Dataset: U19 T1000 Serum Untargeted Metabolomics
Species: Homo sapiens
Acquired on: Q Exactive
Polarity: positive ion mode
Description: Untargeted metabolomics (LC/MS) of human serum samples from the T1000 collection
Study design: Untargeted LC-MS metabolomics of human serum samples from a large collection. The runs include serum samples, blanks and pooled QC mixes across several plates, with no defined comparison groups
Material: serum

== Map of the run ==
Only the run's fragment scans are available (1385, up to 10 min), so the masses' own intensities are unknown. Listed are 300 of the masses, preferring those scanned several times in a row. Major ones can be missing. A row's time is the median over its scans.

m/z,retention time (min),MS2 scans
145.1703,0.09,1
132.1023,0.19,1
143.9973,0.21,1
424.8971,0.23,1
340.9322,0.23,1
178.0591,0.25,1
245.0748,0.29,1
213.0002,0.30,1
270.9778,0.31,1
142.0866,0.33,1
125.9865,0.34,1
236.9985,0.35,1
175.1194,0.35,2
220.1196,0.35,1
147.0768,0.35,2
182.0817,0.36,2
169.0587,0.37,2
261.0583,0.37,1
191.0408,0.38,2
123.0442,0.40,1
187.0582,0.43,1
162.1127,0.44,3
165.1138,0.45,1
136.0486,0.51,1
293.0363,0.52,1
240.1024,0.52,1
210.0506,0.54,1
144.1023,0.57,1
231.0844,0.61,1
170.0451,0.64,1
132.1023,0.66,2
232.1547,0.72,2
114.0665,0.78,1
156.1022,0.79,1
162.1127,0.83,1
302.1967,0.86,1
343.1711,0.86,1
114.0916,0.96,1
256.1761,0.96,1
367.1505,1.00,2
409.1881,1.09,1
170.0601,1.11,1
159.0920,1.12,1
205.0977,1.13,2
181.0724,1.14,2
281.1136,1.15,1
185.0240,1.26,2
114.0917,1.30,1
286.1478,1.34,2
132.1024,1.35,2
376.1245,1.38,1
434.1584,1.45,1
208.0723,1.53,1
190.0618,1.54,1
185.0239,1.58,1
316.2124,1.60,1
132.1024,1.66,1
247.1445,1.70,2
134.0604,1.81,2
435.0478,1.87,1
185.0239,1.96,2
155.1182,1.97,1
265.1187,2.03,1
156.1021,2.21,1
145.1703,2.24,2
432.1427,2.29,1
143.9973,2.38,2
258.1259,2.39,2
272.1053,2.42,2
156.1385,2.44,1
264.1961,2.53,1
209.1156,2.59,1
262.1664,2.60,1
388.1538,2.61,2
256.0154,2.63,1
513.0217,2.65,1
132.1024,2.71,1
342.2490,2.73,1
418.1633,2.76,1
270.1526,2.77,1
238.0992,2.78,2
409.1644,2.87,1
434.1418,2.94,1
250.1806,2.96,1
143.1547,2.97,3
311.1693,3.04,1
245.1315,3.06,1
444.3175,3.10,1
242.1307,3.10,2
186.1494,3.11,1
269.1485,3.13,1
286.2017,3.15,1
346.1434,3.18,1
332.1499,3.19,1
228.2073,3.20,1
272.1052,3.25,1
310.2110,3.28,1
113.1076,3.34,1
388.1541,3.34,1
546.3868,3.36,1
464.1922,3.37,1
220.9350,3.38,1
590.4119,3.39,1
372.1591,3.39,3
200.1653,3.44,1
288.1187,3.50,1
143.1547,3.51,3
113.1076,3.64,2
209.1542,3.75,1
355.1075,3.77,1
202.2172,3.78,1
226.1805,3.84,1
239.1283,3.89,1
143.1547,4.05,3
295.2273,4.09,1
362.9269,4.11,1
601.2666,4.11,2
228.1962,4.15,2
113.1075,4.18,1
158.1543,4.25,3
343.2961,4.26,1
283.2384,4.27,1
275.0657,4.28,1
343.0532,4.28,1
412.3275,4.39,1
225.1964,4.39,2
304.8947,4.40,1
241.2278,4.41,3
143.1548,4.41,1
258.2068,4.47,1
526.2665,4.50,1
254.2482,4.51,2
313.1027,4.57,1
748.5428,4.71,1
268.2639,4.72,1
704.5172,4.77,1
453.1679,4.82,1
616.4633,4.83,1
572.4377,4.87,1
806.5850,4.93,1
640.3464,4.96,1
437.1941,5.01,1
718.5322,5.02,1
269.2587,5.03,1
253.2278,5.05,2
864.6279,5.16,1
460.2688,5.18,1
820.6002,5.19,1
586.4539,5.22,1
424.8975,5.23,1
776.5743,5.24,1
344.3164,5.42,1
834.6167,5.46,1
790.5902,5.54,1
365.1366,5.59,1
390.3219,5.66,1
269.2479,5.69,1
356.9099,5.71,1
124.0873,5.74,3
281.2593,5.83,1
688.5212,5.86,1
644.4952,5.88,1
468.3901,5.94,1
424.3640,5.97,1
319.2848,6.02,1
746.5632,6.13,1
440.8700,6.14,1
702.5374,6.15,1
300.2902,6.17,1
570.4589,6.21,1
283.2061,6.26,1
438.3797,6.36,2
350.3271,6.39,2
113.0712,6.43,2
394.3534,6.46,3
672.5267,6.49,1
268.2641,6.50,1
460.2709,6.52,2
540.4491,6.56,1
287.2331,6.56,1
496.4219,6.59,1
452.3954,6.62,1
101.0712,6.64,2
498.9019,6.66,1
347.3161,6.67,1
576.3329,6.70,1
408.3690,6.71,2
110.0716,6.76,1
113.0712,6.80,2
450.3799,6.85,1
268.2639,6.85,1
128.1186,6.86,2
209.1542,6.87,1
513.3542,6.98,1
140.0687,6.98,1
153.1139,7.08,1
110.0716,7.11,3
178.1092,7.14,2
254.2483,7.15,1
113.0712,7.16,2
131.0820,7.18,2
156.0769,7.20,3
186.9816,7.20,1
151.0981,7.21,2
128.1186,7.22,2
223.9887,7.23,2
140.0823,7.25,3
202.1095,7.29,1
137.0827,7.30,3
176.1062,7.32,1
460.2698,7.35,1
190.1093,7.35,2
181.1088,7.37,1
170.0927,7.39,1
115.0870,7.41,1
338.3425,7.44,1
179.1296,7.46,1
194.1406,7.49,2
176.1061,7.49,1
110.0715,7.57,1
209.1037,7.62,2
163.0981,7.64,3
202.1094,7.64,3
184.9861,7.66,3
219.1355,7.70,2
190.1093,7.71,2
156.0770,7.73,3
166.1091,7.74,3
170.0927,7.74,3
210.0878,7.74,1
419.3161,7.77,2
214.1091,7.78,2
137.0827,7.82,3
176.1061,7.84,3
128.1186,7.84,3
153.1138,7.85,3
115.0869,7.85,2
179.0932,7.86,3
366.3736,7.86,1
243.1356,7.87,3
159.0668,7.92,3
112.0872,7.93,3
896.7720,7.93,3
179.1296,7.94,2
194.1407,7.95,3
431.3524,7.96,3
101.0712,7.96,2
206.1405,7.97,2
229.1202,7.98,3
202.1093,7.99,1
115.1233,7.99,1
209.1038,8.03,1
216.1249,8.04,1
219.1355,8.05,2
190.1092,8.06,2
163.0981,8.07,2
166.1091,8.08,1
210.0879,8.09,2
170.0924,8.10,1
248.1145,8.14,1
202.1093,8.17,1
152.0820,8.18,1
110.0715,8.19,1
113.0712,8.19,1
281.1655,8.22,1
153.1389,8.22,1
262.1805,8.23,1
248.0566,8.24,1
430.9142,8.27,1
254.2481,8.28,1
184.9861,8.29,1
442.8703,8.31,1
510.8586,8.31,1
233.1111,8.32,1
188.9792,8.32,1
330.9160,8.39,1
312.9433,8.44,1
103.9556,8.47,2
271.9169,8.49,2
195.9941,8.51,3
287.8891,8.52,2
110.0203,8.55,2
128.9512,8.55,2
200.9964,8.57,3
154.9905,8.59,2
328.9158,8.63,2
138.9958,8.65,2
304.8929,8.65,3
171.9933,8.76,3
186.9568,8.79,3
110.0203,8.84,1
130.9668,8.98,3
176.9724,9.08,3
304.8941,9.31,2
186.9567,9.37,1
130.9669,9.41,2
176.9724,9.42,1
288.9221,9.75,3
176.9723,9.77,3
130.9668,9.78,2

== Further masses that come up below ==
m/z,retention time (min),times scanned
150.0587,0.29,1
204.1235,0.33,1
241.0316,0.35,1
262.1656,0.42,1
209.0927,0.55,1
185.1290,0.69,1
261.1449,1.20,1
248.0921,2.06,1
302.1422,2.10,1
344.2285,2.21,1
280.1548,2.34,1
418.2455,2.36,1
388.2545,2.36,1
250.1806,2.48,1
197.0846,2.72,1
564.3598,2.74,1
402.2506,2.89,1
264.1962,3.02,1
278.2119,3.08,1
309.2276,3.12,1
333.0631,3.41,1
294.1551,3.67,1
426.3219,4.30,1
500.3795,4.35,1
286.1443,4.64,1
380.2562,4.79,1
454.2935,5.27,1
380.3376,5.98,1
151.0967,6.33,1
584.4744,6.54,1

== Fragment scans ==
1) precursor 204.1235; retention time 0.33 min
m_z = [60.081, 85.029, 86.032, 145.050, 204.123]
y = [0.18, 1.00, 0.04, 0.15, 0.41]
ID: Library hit: Acetylcarnitine; C9H18NO4; [M]+; CC(=O)OC(CC(=O)O)C[N+](C)(C)C. In shorthand, CAR 2:0.
Peak assignments:
- 204.123: C9H18NO4+ precursor
- 145.050: C6H9O4+ from *CC(CC(=O)O)OC(C)=O
- 85.029: C4H5O2+ acylcarnitine marker
- 60.081: C3H10N+ protonated trimethylamine

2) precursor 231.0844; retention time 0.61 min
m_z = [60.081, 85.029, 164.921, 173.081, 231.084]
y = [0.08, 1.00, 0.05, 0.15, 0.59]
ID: [M+Na]+ of C8H16O6; a weak lead is Eleutheroside C, CCOC1OC(CO)C(O)C(O)C1O or something close to it. This scan alone may not settle the call. Confidence 0.50.
Peak assignments:
- 231.084: C8H16NaO6+ precursor
- 173.081: C8H13O4+
- 85.029: C4H5O2+

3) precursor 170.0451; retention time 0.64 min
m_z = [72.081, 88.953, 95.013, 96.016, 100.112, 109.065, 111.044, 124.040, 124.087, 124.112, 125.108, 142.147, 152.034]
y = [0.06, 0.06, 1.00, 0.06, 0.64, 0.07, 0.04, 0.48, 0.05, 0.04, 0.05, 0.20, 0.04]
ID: [M+H]+ of C7H7NO4; best candidate, uncertain: N-(2-furoyl)glycine, O=C(O)CNC(=O)c1ccco1. Confidence 0.64.
Peak assignments:
- 152.034: C7H6NO3+ (H2O lost)
- 124.040: C6H6NO2+ (CH2O2 lost)
- 111.044: C6H7O2+ (CHNO2 lost)
- 95.013: C5H3O2+ (C2H5NO2 lost)
Ranked candidates for C7H7NO4 [M+H]+:
- 0.64 N-(2-furoyl)glycine, O=C(O)CNC(=O)c1ccco1
- 0.36 not listed

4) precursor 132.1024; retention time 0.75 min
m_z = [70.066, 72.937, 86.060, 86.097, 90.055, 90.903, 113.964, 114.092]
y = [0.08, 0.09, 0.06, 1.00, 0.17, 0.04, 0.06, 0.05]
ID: [M+H]+ of C6H13NO2; a weak lead is Leucine, CC(C)CC(N)C(=O)O or something close to it. Confidence 0.68.
Peak assignments:
- 114.092: C6H12NO+ (H2O lost)
- 90.055: C3H8NO2+ (C3H6 lost)
- 86.097: C5H12N+ (CH2O2 lost)
- 86.060: C4H8NO+ (C2H6O lost)
- 70.066: C4H8N+ (C2H6O2 lost)

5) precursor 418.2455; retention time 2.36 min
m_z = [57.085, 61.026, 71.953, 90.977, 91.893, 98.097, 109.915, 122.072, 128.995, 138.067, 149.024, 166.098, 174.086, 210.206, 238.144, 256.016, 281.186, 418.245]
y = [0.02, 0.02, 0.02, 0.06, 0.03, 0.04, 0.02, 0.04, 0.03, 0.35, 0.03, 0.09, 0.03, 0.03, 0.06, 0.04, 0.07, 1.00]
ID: [M+H]+ of C21H31N5O4; best candidate, uncertain: O=C1CC2(CCCC2)C(O)C(=O)N1CCCCN1CCN(c2ncc(O)cn2)CC1. Confidence 0.66.
Peak assignments:
- 418.245: C21H32N5O4+ precursor
- 281.186: C15H25N2O3+
- 238.144: C13H20NO3+
- 166.098: C8H12N3O+
- 149.024: C8H5O3+
- 138.067: C6H8N3O+
- 122.072: C6H8N3+
- 98.097: C6H12N+
Ranked candidates for C21H31N5O4 [M+H]+:
- 0.66 O=C1CC2(CCCC2)C(O)C(=O)N1CCCCN1CCN(c2ncc(O)cn2)CC1
- 0.34 not listed

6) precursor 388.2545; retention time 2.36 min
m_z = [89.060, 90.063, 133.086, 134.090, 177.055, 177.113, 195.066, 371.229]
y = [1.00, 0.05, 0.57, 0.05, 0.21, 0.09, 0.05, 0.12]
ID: Likely Octaethylene glycol, OCCOCCOCCOCCOCCOCCOCCOCCO (C16H34O9, [M+NH4]+). Confidence 0.87. Likely class: Organooxygen compounds.
Peak assignments:
- 371.229: C16H35O9+ (NH3 lost)
- 195.066: C10H11O4+
- 177.113: C8H17O4+ from *CCOCCOCCOCCO
- 177.055: C10H9O3+
- 133.086: C6H13O3+ from *CCOCCOCCO
- 89.060: C4H9O2+ from *CCOCCO
Ranked candidates for C16H34O9 [M+NH4]+:
- 0.87 Octaethylene glycol, OCCOCCOCCOCCOCCOCCOCCOCCO
- 0.13 not listed

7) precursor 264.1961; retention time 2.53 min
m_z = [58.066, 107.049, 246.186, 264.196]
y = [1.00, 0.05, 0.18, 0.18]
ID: Putatively Desvenlafaxine (C16H25NO2, [M+H]+): CN(C)CC(c1ccc(O)cc1)C1(O)CCCCC1.
Peak assignments:
- 264.196: C16H26NO2+ precursor
- 246.186: C16H24NO+ (H2O lost)
- 107.049: C7H7O+
- 58.066: C3H8N+ dimethyliminium

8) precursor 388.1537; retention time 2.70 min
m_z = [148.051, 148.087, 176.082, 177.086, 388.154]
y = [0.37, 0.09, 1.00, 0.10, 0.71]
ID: [M+H]+ of C19H22ClN5O2; best candidate, uncertain: 4'-hydroxytrazodone, O=c1n(CCCN2CCN(c3ccc(O)c(Cl)c3)CC2)nc2ccccn12. Confidence 0.62.
Peak assignments:
- 388.154: C19H23ClN5O2+ precursor
- 176.082: C9H10N3O+
- 148.087: C8H10N3+
- 148.051: C7H6N3O+
Ranked candidates for C19H22ClN5O2 [M+H]+:
- 0.62 4'-hydroxytrazodone, O=c1n(CCCN2CCN(c3ccc(O)c(Cl)c3)CC2)nc2ccccn12
- 0.04 O=c1n(CCC[N+]2([O-])CCN(c3cccc(Cl)c3)CC2)nc2ccccn12
- 0.34 not listed

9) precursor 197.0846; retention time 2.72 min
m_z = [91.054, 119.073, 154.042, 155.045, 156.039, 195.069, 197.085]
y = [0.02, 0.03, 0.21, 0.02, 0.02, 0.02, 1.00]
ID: Likely 1-(3-Chlorophenyl)piperazine, Clc1cccc(N2CCNCC2)c1 (C10H13ClN2, [M+H]+). Confidence 0.80. Likely class: Diazinanes.
Peak assignments:
- 197.085: C10H14ClN2+ precursor
- 154.042: C8H9ClN+ (C2H5N lost)
- 119.073: C8H9N+•
- 91.054: C7H7+
Ranked candidates for C10H13ClN2 [M+H]+:
- 0.80 1-(3-Chlorophenyl)piperazine, Clc1cccc(N2CCNCC2)c1
- 0.20 not listed

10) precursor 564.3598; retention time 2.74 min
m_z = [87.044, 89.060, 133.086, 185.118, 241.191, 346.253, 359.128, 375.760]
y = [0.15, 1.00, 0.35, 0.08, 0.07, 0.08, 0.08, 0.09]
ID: Best structure, with high confidence: dodecaethylene glycol, OCCOCCOCCOCCOCCOCCOCCOCCOCCOCCOCCOCCO (C24H50O13, [M+NH4]+). Confidence 0.93.
Peak assignments:
- 185.118: C10H17O3+
- 133.086: C6H13O3+ from *CCOCCOCCO
- 89.060: C4H9O2+ from *CCOCCO
- 87.044: C4H7O2+
Ranked candidates for C24H50O13 [M+NH4]+:
- 0.93 dodecaethylene glycol, OCCOCCOCCOCCOCCOCCOCCOCCOCCOCCOCCOCCO
- 0.07 not listed

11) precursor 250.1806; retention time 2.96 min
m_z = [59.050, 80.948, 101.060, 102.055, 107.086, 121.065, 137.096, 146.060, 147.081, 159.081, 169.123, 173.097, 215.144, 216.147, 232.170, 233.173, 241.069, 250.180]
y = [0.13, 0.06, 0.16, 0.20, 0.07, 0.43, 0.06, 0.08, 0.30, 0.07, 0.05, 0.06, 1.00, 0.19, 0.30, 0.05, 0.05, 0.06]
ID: Tentative: N,N-Didesmethylvenlafaxine (C15H23NO2, [M+H]+), COc1ccc(C(CN)C2(O)CCCCC2)cc1, or a close isomer.
Peak assignments:
- 250.180: C15H24NO2+ precursor
- 232.170: C15H22NO+ (H2O lost)
- 215.144: C15H19O+ (H2O + NH3 lost)
- 173.097: C12H13O+
- 147.081: C10H11O+
- 121.065: C8H9O+
- 107.086: C8H11+

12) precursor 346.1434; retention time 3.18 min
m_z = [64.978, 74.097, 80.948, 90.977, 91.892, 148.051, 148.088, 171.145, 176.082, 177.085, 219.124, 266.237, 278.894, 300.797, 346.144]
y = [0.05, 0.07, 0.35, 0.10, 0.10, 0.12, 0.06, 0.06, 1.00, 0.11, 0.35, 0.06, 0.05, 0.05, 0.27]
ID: [M+H]+ of C17H20ClN5O; best candidate, uncertain: O=c1n(CCCNCCNc2cccc(Cl)c2)nc2ccccn12. Confidence 0.56.
Peak assignments:
- 346.144: C17H21ClN5O+ precursor
- 219.124: C11H15N4O+
- 176.082: C9H10N3O+
- 148.088: C8H10N3+
- 148.051: C7H6N3O+
- 74.097: C4H12N+
Ranked candidates for C17H20ClN5O [M+H]+:
- 0.56 O=c1n(CCCNCCNc2cccc(Cl)c2)nc2ccccn12
- 0.44 not listed

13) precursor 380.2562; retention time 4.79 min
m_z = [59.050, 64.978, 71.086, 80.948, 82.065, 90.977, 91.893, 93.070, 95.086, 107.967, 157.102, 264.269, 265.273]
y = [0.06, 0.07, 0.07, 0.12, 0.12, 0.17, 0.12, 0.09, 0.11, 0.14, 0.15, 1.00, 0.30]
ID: Probably SPBP 18:1;O2, C18H38NO5P, as [M+H]+. Some main peaks are unassigned, so the spectrum may be mixed.

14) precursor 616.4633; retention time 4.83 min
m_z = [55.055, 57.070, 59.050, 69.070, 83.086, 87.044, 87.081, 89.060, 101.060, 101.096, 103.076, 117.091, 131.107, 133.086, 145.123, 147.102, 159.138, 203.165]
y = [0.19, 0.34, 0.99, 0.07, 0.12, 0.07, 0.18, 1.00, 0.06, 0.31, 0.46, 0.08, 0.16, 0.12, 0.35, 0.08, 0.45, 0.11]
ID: [M+NH4]+ of C30H62O11; a weak lead is CCCCCCCCCCOCCOCCOCCOCCOCCOCCOCCOCCOCCOCCO or something close to it. Confidence 0.51.
Peak assignments:
- 203.165: C11H23O3+
- 159.138: C9H19O2+
- 147.102: C7H15O3+
- 145.123: C8H17O2+
- 133.086: C6H13O3+
- 131.107: C7H15O2+
- 117.091: C6H13O2+
- 103.076: C5H11O2+
- 101.096: C6H13O+
- 101.060: C5H9O2+
- 89.060: C4H9O2+
- 87.081: C5H11O+
- 87.044: C4H7O2+
- 83.086: C6H11+
- 69.070: C5H9+
- 59.050: C3H7O+
- 57.070: C4H9+
- 55.055: C4H7+

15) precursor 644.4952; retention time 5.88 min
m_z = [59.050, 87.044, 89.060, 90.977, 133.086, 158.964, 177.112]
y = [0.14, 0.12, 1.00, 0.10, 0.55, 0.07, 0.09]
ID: [M+NH4]+ of C32H66O11; a weak lead is CCCCCCCCCCCCOCCOCCOCCOCCOCCOCCOCCOCCOCCOCCO or something close to it. Confidence 0.65. Likely class: Organooxygen compounds.
Peak assignments:
- 177.112: C8H17O4+
- 133.086: C6H13O3+
- 89.060: C4H9O2+
- 87.044: C4H7O2+
- 59.050: C3H7O+

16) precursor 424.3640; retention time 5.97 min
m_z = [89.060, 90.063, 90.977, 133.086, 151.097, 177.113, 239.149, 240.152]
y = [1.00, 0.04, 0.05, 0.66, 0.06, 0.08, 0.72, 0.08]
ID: Likely Laureth-5, CCCCCCCCCCCCOCCOCCOCCOCCOCCO or a close isomer (C22H46O6, [M+NH4]+). Confidence 0.78.
Peak assignments:
- 239.149: C10H23O6+
- 151.097: C6H15O4+
Ranked candidates for C22H46O6 [M+NH4]+:
- 0.49 Laureth-5, CCCCCCCCCCCCOCCOCCOCCOCCOCCO
- 0.17 CCCCCCCCCCC(C)OCCOCCOCCOCCOCCO
- 0.09 CCCCCCCCCC(CC)OCCOCCOCCOCCOCCO
- 0.04 CCCCCCCC(CCCC)OCCOCCOCCOCCOCCO
- 0.21 not listed

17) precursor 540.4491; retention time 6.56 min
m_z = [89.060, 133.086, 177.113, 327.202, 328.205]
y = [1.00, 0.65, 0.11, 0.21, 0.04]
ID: [M+NH4]+ of C28H58O8; a weak lead is CCCCCCCCCCCCCCOCCOCCOCCOCCOCCOCCOCCO or something close to it. Confidence 0.60. Likely class: Organooxygen compounds.
Peak assignments:
- 327.202: C14H31O8+

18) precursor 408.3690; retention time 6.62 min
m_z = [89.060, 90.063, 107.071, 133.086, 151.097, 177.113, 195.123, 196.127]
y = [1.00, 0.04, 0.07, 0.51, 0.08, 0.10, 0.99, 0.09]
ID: [M+NH4]+ of C22H46O5; a weak lead is 2-[2-[2-(2-tetradecoxyethoxy)ethoxy]ethoxy]ethanol, CCCCCCCCCCCCCCOCCOCCOCCOCCO or something close to it. Confidence 0.64. Likely class: Organooxygen compounds.
Peak assignments:
- 195.123: C8H19O5+
- 151.097: C6H15O4+
- 107.071: C4H11O3+

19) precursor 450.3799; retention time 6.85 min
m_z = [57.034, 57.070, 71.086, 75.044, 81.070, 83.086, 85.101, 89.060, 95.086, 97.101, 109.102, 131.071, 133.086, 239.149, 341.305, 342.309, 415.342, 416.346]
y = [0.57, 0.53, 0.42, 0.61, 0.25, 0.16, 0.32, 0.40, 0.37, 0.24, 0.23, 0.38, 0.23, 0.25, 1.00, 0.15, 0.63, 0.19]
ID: [M+NH4]+ of C24H48O6; a weak lead is 3-(2,3-Dihydroxypropoxy)-2-hydroxypropyl stearate, CCCCCCCCCCCCCCCCCC(=O)OCC(O)COCC(O)CO or something close to it. Confidence 0.52.
Peak assignments:
- 415.342: C24H47O5+ (H2O + NH3 lost)
- 341.305: C21H41O3+
- 239.149: C10H23O6+
- 131.071: C6H11O3+
- 109.102: C8H13+
- 97.101: C7H13+
- 95.086: C7H11+
- 85.101: C6H13+
- 83.086: C6H11+
- 81.070: C6H9+
- 75.044: C3H7O2+
- 71.086: C5H11+
- 57.070: C4H9+
- 57.034: C3H5O+

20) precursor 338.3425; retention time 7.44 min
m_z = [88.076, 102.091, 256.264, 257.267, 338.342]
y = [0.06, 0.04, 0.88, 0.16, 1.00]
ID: Likely N-cyclohexylhexadecanamide, CCCCCCCCCCCCCCCC(=O)NC1CCCCC1 or a close isomer (C22H43NO, [M+H]+). Confidence 0.75.
Peak assignments:
- 338.342: C22H44NO+ precursor
- 256.264: C16H34NO+ (C6H10 lost)
- 102.091: C5H12NO+
- 88.076: C4H10NO+

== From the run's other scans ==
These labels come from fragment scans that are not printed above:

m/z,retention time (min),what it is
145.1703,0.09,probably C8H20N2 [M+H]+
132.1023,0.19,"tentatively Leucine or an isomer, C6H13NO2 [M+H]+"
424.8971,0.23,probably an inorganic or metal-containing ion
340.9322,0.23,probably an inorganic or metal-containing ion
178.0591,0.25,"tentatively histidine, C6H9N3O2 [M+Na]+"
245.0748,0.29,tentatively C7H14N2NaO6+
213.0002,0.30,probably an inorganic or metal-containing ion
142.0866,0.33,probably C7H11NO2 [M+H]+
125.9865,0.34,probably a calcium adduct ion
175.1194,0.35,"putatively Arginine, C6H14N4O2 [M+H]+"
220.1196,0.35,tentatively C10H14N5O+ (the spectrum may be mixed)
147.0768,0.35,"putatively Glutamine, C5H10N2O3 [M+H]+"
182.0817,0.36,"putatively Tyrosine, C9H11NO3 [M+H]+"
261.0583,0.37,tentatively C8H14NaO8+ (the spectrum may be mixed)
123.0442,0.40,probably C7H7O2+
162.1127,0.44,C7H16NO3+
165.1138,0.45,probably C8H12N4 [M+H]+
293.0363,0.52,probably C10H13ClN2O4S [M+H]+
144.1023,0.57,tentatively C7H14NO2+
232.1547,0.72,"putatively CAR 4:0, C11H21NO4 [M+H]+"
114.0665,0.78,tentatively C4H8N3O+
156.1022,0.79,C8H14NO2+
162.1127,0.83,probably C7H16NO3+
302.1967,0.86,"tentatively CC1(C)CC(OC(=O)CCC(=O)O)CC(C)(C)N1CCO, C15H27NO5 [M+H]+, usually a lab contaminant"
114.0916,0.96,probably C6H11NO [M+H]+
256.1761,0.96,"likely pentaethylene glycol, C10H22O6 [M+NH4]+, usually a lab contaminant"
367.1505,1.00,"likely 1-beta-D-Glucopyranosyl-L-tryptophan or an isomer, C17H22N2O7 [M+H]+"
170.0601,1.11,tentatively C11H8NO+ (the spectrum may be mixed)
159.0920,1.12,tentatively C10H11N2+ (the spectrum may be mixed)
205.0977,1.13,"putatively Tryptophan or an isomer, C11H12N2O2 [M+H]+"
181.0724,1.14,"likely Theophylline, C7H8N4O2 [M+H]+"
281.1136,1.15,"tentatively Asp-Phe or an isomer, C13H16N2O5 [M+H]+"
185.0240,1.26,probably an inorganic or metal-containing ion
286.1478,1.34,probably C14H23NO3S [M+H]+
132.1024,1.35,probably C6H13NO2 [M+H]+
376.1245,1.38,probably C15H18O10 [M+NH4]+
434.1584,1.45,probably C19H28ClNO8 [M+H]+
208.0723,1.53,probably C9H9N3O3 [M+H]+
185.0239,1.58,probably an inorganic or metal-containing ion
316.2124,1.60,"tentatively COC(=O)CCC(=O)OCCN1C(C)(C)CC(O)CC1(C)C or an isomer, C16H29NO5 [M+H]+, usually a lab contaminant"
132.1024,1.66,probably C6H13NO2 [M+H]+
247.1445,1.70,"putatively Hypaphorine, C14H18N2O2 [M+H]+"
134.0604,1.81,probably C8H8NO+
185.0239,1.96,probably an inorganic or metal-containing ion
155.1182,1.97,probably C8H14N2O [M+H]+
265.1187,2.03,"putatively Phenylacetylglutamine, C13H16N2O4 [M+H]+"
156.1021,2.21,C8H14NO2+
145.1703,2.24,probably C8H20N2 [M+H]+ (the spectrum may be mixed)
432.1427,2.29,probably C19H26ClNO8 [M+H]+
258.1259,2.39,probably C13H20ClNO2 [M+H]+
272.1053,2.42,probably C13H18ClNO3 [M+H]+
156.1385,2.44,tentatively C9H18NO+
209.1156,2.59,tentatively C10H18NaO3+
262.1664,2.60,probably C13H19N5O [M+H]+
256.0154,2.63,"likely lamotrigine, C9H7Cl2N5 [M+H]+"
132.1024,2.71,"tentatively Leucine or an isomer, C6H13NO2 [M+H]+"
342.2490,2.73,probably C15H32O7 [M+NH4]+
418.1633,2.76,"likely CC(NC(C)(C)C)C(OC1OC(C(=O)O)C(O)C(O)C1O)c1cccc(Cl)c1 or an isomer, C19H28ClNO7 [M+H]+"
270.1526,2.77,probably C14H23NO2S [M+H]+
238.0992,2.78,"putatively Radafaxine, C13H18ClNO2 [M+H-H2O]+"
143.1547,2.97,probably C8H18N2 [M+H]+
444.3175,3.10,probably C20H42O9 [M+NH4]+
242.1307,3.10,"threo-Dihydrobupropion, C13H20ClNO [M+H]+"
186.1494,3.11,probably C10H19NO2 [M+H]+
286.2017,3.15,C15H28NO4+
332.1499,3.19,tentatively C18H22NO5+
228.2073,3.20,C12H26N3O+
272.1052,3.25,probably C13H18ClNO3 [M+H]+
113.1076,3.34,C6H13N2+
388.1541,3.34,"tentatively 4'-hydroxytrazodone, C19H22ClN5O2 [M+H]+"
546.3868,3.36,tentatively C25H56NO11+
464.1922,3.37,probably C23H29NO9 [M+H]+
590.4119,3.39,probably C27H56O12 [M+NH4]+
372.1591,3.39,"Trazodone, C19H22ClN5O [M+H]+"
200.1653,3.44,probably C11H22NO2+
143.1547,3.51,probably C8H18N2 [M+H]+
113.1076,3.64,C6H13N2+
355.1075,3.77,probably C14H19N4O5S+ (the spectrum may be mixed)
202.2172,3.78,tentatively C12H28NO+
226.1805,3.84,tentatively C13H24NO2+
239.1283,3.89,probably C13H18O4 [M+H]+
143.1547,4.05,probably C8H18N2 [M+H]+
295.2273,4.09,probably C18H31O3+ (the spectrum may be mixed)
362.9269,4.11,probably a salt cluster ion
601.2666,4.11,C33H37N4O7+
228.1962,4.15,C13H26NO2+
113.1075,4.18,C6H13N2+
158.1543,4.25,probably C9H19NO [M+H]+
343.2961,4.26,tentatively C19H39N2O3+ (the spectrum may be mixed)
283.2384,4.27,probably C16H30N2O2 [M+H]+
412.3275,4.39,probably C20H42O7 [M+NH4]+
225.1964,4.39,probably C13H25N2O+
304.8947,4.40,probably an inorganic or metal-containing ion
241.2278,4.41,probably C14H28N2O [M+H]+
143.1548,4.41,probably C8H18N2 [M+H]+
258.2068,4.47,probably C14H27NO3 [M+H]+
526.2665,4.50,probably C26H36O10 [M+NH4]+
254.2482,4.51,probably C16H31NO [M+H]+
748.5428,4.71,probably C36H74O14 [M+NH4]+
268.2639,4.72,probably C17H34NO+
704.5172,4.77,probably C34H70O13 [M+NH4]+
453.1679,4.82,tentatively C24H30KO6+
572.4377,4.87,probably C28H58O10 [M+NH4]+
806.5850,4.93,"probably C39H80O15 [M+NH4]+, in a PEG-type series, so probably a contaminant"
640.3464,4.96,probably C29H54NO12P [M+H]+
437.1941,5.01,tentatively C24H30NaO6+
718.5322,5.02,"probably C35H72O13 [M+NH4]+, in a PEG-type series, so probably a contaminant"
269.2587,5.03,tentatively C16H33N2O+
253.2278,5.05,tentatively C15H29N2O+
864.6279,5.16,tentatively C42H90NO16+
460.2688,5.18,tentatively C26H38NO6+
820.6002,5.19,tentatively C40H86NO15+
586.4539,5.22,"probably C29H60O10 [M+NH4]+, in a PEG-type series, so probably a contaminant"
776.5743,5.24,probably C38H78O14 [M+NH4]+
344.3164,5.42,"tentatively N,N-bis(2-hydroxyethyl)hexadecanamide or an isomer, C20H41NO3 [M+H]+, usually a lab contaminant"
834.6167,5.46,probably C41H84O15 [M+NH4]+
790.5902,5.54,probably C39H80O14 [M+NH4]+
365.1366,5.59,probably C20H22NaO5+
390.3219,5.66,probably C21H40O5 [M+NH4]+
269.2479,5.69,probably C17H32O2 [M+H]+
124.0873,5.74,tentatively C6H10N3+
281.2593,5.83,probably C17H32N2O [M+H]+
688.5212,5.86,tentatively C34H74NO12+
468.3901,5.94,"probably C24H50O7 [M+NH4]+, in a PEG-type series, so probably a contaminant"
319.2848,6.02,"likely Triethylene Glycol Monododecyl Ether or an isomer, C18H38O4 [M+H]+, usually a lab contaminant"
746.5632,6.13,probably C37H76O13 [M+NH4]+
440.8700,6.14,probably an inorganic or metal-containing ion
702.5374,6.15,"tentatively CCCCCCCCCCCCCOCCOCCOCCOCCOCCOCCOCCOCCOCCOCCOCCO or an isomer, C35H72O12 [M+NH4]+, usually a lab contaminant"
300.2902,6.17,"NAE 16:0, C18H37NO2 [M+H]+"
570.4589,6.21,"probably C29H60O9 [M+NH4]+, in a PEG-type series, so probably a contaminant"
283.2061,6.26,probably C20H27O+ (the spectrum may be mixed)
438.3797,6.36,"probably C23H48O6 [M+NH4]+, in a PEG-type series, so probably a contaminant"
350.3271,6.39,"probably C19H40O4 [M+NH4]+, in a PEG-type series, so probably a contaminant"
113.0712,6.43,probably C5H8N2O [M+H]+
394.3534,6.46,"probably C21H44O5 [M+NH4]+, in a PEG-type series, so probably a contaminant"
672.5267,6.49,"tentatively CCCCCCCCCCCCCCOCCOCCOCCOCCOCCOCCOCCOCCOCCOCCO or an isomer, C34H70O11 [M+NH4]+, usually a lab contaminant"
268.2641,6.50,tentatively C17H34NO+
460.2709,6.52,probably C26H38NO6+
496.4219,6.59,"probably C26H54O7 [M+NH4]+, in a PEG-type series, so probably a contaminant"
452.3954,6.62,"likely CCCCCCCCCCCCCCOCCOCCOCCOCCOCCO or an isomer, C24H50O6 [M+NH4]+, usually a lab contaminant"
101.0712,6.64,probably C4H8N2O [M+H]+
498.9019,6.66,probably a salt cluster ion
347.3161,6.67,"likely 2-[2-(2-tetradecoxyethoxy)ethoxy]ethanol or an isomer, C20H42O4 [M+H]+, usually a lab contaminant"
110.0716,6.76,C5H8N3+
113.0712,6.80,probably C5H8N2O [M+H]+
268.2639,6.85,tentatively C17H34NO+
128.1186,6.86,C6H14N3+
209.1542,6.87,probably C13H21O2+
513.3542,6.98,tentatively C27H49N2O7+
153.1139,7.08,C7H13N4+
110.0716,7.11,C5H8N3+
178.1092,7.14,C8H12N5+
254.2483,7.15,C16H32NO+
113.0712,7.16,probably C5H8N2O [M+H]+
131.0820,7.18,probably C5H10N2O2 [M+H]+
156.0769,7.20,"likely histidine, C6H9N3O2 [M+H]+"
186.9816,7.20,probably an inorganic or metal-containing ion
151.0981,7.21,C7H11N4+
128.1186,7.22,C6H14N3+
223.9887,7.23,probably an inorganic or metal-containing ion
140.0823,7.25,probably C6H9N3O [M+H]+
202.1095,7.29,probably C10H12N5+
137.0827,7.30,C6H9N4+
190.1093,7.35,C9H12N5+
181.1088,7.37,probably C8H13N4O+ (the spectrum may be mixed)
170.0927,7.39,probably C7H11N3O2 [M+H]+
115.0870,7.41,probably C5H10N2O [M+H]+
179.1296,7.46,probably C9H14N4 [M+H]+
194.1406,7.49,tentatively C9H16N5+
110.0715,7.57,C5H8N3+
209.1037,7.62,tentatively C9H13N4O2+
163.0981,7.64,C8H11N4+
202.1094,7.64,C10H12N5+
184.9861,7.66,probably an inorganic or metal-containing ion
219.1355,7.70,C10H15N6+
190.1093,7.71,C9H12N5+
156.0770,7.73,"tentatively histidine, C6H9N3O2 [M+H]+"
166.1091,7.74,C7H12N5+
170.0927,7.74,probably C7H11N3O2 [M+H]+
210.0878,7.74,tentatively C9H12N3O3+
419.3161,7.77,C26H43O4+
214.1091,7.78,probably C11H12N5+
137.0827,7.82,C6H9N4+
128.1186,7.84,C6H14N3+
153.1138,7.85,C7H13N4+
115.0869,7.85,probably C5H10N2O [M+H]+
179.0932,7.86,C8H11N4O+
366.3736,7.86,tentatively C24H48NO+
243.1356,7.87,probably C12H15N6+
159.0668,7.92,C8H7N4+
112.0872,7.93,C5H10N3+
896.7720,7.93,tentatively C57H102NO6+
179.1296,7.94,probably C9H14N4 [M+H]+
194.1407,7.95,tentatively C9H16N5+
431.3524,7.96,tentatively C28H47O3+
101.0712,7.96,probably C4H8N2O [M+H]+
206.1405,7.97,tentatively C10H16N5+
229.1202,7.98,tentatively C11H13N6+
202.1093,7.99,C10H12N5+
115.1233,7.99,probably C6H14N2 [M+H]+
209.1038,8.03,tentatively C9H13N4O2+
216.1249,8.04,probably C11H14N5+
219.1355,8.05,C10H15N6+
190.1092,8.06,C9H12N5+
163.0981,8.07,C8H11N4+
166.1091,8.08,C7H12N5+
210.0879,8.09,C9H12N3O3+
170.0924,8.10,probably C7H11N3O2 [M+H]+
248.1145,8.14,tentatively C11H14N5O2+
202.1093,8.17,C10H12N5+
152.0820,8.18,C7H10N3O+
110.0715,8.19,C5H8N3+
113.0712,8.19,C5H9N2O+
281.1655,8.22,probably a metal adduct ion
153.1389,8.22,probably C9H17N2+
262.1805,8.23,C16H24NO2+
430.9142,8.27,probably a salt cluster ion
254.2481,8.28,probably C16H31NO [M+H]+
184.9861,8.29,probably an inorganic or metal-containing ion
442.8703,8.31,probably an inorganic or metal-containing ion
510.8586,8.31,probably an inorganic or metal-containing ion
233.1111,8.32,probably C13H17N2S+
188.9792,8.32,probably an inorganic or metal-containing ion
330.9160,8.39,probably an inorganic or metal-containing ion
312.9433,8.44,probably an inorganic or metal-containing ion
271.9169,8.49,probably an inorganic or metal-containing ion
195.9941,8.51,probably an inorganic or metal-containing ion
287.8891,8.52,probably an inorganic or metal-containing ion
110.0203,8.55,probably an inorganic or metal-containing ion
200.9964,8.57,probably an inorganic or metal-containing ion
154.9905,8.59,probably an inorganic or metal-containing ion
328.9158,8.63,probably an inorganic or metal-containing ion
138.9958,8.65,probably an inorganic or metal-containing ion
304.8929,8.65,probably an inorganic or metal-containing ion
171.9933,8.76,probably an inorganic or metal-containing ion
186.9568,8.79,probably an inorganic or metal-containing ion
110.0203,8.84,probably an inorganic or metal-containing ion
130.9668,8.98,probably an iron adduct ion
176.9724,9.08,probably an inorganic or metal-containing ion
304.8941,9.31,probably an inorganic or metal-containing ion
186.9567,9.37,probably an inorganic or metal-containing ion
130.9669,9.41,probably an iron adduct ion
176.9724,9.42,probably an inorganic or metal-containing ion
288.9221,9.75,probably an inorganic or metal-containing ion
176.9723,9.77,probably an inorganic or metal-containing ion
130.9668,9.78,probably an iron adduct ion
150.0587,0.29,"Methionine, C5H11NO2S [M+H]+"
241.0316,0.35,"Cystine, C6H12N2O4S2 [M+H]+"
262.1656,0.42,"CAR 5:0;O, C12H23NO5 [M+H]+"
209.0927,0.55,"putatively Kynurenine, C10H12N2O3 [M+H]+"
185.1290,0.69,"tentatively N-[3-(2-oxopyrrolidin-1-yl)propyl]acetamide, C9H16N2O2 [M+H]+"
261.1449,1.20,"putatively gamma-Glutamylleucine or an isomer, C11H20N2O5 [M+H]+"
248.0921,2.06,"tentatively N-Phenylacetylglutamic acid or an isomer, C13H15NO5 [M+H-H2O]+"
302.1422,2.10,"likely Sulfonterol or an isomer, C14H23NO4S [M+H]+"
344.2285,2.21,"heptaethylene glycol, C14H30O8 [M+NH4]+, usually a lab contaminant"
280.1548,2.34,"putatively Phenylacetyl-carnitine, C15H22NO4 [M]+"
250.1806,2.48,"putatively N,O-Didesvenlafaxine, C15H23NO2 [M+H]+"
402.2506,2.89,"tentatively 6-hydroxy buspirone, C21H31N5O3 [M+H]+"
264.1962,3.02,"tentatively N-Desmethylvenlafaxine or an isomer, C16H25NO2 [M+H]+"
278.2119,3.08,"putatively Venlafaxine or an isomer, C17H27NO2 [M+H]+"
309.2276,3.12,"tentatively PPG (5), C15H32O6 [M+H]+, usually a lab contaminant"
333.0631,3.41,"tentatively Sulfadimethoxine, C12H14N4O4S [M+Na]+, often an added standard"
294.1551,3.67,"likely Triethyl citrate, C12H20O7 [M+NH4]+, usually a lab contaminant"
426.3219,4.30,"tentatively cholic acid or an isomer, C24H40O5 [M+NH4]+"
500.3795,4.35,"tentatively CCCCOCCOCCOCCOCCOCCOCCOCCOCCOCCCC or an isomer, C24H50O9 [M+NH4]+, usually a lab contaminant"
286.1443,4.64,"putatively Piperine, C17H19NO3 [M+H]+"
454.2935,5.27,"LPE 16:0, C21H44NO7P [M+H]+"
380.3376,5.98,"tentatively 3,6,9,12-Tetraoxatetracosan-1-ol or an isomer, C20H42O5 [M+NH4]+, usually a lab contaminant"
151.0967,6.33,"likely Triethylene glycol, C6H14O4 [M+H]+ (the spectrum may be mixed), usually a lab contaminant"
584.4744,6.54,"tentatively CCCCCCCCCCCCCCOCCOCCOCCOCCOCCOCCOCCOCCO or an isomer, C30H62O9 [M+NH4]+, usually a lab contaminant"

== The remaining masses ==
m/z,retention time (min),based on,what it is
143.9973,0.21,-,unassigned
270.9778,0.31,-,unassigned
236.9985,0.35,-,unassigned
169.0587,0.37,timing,probably [M+Na]+ of the molecule that gives 147.0768 (putatively Glutamine)
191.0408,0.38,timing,probably [M+2Na-H]+ of the molecule that gives 147.0768 (putatively Glutamine)
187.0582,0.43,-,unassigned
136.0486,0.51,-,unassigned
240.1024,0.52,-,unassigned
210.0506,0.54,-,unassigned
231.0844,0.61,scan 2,"tentatively Eleutheroside C or an isomer, C8H16O6 [M+Na]+"
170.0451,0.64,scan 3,"tentatively N-(2-furoyl)glycine, C7H7NO4 [M+H]+"
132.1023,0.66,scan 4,"tentatively Leucine or an isomer, C6H13NO2 [M+H]+"
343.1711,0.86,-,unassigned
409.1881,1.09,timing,probably [2M+H]+ of the molecule that gives 205.0977 (putatively Tryptophan or an isomer)
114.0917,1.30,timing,probably [M+H-H2O]+ of the molecule that gives 132.1024 (C6H13NO2)
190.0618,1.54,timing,probably [M+H-H2O]+ of the molecule that gives 208.0723 (C9H9N3O3)
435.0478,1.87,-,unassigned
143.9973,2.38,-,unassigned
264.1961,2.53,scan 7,"putatively Desvenlafaxine, C16H25NO2 [M+H]+"
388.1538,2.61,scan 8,"tentatively 4'-hydroxytrazodone, C19H22ClN5O2 [M+H]+"
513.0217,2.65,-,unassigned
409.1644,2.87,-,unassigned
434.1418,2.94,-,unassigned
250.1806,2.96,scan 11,"tentatively N,N-Didesmethylvenlafaxine or an isomer, C15H23NO2 [M+H]+"
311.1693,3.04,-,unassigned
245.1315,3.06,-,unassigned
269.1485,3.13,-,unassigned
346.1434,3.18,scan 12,"tentatively O=c1n(CCCNCCNc2cccc(Cl)c2)nc2ccccn12, C17H20ClN5O [M+H]+"
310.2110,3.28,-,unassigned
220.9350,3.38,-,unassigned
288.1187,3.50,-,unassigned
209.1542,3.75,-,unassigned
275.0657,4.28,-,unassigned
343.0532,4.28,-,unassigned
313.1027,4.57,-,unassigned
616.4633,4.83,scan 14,"tentatively CCCCCCCCCCOCCOCCOCCOCCOCCOCCOCCOCCOCCOCCO or an isomer, C30H62O11 [M+NH4]+, usually a lab contaminant"
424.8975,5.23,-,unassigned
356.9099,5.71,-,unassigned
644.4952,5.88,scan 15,"tentatively CCCCCCCCCCCCOCCOCCOCCOCCOCCOCCOCCOCCOCCOCCO or an isomer, C32H66O11 [M+NH4]+, usually a lab contaminant"
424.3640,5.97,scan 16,"likely Laureth-5 or an isomer, C22H46O6 [M+NH4]+, usually a lab contaminant"
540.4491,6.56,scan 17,"tentatively CCCCCCCCCCCCCCOCCOCCOCCOCCOCCOCCOCCO or an isomer, C28H58O8 [M+NH4]+, usually a lab contaminant"
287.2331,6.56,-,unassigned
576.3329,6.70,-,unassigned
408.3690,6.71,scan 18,"tentatively 2-[2-[2-(2-tetradecoxyethoxy)ethoxy]ethoxy]ethanol or an isomer, C22H46O5 [M+NH4]+, usually a lab contaminant"
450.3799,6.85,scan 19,"tentatively 3-(2,3-Dihydroxypropoxy)-2-hydroxypropyl stearate or an isomer, C24H48O6 [M+NH4]+, usually a lab contaminant"
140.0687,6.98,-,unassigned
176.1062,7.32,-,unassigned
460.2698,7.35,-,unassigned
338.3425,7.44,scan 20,"likely N-cyclohexylhexadecanamide or an isomer, C22H43NO [M+H]+, usually a lab contaminant"
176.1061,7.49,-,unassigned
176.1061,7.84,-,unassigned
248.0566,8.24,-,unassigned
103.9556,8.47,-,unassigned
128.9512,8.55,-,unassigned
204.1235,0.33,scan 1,"putatively Acetylcarnitine, C9H18NO4 [M]+"
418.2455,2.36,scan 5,"tentatively O=C1CC2(CCCC2)C(O)C(=O)N1CCCCN1CCN(c2ncc(O)cn2)CC1, C21H31N5O4 [M+H]+"
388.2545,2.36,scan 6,"likely Octaethylene glycol, C16H34O9 [M+NH4]+, usually a lab contaminant"
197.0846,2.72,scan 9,"likely 1-(3-Chlorophenyl)piperazine, C10H13ClN2 [M+H]+"
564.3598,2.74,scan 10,"dodecaethylene glycol, C24H50O13 [M+NH4]+, usually a lab contaminant"
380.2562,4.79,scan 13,"likely SPBP 18:1;O2, C18H38NO5P [M+H]+ (the spectrum may be mixed)"

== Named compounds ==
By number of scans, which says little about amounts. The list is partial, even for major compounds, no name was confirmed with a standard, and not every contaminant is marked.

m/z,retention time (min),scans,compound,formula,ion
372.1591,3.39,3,Trazodone,C19H22ClN5O,[M+H]+
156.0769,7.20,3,likely histidine,C6H9N3O2,[M+H]+
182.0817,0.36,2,putatively Tyrosine,C9H11NO3,[M+H]+
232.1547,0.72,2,putatively CAR 4:0,C11H21NO4,[M+H]+
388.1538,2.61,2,tentatively 4'-hydroxytrazodone,C19H22ClN5O2,[M+H]+
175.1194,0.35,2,putatively Arginine,C6H14N4O2,[M+H]+
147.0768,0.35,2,putatively Glutamine,C5H10N2O3,[M+H]+
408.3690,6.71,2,"tentatively 2-[2-[2-(2-tetradecoxyethoxy)ethoxy]ethoxy]ethanol or an isomer, usually a lab contaminant",C22H46O5,[M+NH4]+
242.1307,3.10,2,threo-Dihydrobupropion,C13H20ClNO,[M+H]+
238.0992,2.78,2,putatively Radafaxine,C13H18ClNO2,[M+H-H2O]+
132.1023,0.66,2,tentatively Leucine or an isomer,C6H13NO2,[M+H]+
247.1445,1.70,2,putatively Hypaphorine,C14H18N2O2,[M+H]+
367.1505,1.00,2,likely 1-beta-D-Glucopyranosyl-L-tryptophan or an isomer,C17H22N2O7,[M+H]+
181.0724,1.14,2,likely Theophylline,C7H8N4O2,[M+H]+
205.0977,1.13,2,putatively Tryptophan or an isomer,C11H12N2O2,[M+H]+
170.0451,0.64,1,tentatively N-(2-furoyl)glycine,C7H7NO4,[M+H]+
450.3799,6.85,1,"tentatively 3-(2,3-Dihydroxypropoxy)-2-hydroxypropyl stearate or an isomer, usually a lab contaminant",C24H48O6,[M+NH4]+
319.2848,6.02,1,"likely Triethylene Glycol Monododecyl Ether or an isomer, usually a lab contaminant",C18H38O4,[M+H]+
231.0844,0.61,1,tentatively Eleutheroside C or an isomer,C8H16O6,[M+Na]+
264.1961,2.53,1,putatively Desvenlafaxine,C16H25NO2,[M+H]+
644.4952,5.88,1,"tentatively CCCCCCCCCCCCOCCOCCOCCOCCOCCOCCOCCOCCOCCOCCO or an isomer, usually a lab contaminant",C32H66O11,[M+NH4]+
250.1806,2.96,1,"tentatively N,N-Didesmethylvenlafaxine or an isomer",C15H23NO2,[M+H]+
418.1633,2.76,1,likely CC(NC(C)(C)C)C(OC1OC(C(=O)O)C(O)C(O)C1O)c1cccc(Cl)c1 or an isomer,C19H28ClNO7,[M+H]+
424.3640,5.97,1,"likely Laureth-5 or an isomer, usually a lab contaminant",C22H46O6,[M+NH4]+
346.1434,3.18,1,tentatively O=c1n(CCCNCCNc2cccc(Cl)c2)nc2ccccn12,C17H20ClN5O,[M+H]+
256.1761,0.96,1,"likely pentaethylene glycol, usually a lab contaminant",C10H22O6,[M+NH4]+
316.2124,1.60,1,"tentatively COC(=O)CCC(=O)OCCN1C(C)(C)CC(O)CC1(C)C or an isomer, usually a lab contaminant",C16H29NO5,[M+H]+
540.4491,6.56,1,"tentatively CCCCCCCCCCCCCCOCCOCCOCCOCCOCCOCCOCCO or an isomer, usually a lab contaminant",C28H58O8,[M+NH4]+
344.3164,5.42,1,"tentatively N,N-bis(2-hydroxyethyl)hexadecanamide or an isomer, usually a lab contaminant",C20H41NO3,[M+H]+
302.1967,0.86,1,"tentatively CC1(C)CC(OC(=O)CCC(=O)O)CC(C)(C)N1CCO, usually a lab contaminant",C15H27NO5,[M+H]+
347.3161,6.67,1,"likely 2-[2-(2-tetradecoxyethoxy)ethoxy]ethanol or an isomer, usually a lab contaminant",C20H42O4,[M+H]+
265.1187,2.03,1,putatively Phenylacetylglutamine,C13H16N2O4,[M+H]+
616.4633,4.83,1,"tentatively CCCCCCCCCCOCCOCCOCCOCCOCCOCCOCCOCCOCCOCCO or an isomer, usually a lab contaminant",C30H62O11,[M+NH4]+
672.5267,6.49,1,"tentatively CCCCCCCCCCCCCCOCCOCCOCCOCCOCCOCCOCCOCCOCCOCCO or an isomer, usually a lab contaminant",C34H70O11,[M+NH4]+
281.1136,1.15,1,tentatively Asp-Phe or an isomer,C13H16N2O5,[M+H]+
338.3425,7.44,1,"likely N-cyclohexylhexadecanamide or an isomer, usually a lab contaminant",C22H43NO,[M+H]+
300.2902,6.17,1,NAE 16:0,C18H37NO2,[M+H]+
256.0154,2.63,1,likely lamotrigine,C9H7Cl2N5,[M+H]+
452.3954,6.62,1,"likely CCCCCCCCCCCCCCOCCOCCOCCOCCOCCO or an isomer, usually a lab contaminant",C24H50O6,[M+NH4]+
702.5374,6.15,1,"tentatively CCCCCCCCCCCCCOCCOCCOCCOCCOCCOCCOCCOCCOCCOCCOCCO or an isomer, usually a lab contaminant",C35H72O12,[M+NH4]+
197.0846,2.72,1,likely 1-(3-Chlorophenyl)piperazine,C10H13ClN2,[M+H]+
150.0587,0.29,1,Methionine,C5H11NO2S,[M+H]+
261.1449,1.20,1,putatively gamma-Glutamylleucine or an isomer,C11H20N2O5,[M+H]+
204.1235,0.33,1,putatively Acetylcarnitine,C9H18NO4,[M]+
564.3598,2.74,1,"dodecaethylene glycol, usually a lab contaminant",C24H50O13,[M+NH4]+
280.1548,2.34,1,putatively Phenylacetyl-carnitine,C15H22NO4,[M]+
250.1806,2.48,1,"putatively N,O-Didesvenlafaxine",C15H23NO2,[M+H]+
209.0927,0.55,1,putatively Kynurenine,C10H12N2O3,[M+H]+
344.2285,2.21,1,"heptaethylene glycol, usually a lab contaminant",C14H30O8,[M+NH4]+
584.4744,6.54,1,"tentatively CCCCCCCCCCCCCCOCCOCCOCCOCCOCCOCCOCCOCCO or an isomer, usually a lab contaminant",C30H62O9,[M+NH4]+
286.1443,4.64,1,putatively Piperine,C17H19NO3,[M+H]+
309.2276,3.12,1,"tentatively PPG (5), usually a lab contaminant",C15H32O6,[M+H]+
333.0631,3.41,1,"tentatively Sulfadimethoxine, often an added standard",C12H14N4O4S,[M+Na]+
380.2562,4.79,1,likely SPBP 18:1;O2 (the spectrum may be mixed),C18H38NO5P,[M+H]+
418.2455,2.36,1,tentatively O=C1CC2(CCCC2)C(O)C(=O)N1CCCCN1CCN(c2ncc(O)cn2)CC1,C21H31N5O4,[M+H]+
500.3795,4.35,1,"tentatively CCCCOCCOCCOCCOCCOCCOCCOCCOCCOCCCC or an isomer, usually a lab contaminant",C24H50O9,[M+NH4]+
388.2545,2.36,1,"likely Octaethylene glycol, usually a lab contaminant",C16H34O9,[M+NH4]+
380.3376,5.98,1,"tentatively 3,6,9,12-Tetraoxatetracosan-1-ol or an isomer, usually a lab contaminant",C20H42O5,[M+NH4]+
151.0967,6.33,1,"likely Triethylene glycol (the spectrum may be mixed), usually a lab contaminant",C6H14O4,[M+H]+
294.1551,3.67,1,"likely Triethyl citrate, usually a lab contaminant",C12H20O7,[M+NH4]+
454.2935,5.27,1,LPE 16:0,C21H44NO7P,[M+H]+
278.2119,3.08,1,putatively Venlafaxine or an isomer,C17H27NO2,[M+H]+
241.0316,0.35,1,Cystine,C6H12N2O4S2,[M+H]+
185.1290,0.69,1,tentatively N-[3-(2-oxopyrrolidin-1-yl)propyl]acetamide,C9H16N2O2,[M+H]+
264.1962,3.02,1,tentatively N-Desmethylvenlafaxine or an isomer,C16H25NO2,[M+H]+
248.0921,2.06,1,tentatively N-Phenylacetylglutamic acid or an isomer,C13H15NO5,[M+H-H2O]+
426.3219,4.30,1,tentatively cholic acid or an isomer,C24H40O5,[M+NH4]+
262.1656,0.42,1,CAR 5:0;O,C12H23NO5,[M+H]+
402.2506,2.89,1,tentatively 6-hydroxy buspirone,C21H31N5O3,[M+H]+
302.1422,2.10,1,likely Sulfonterol or an isomer,C14H23NO4S,[M+H]+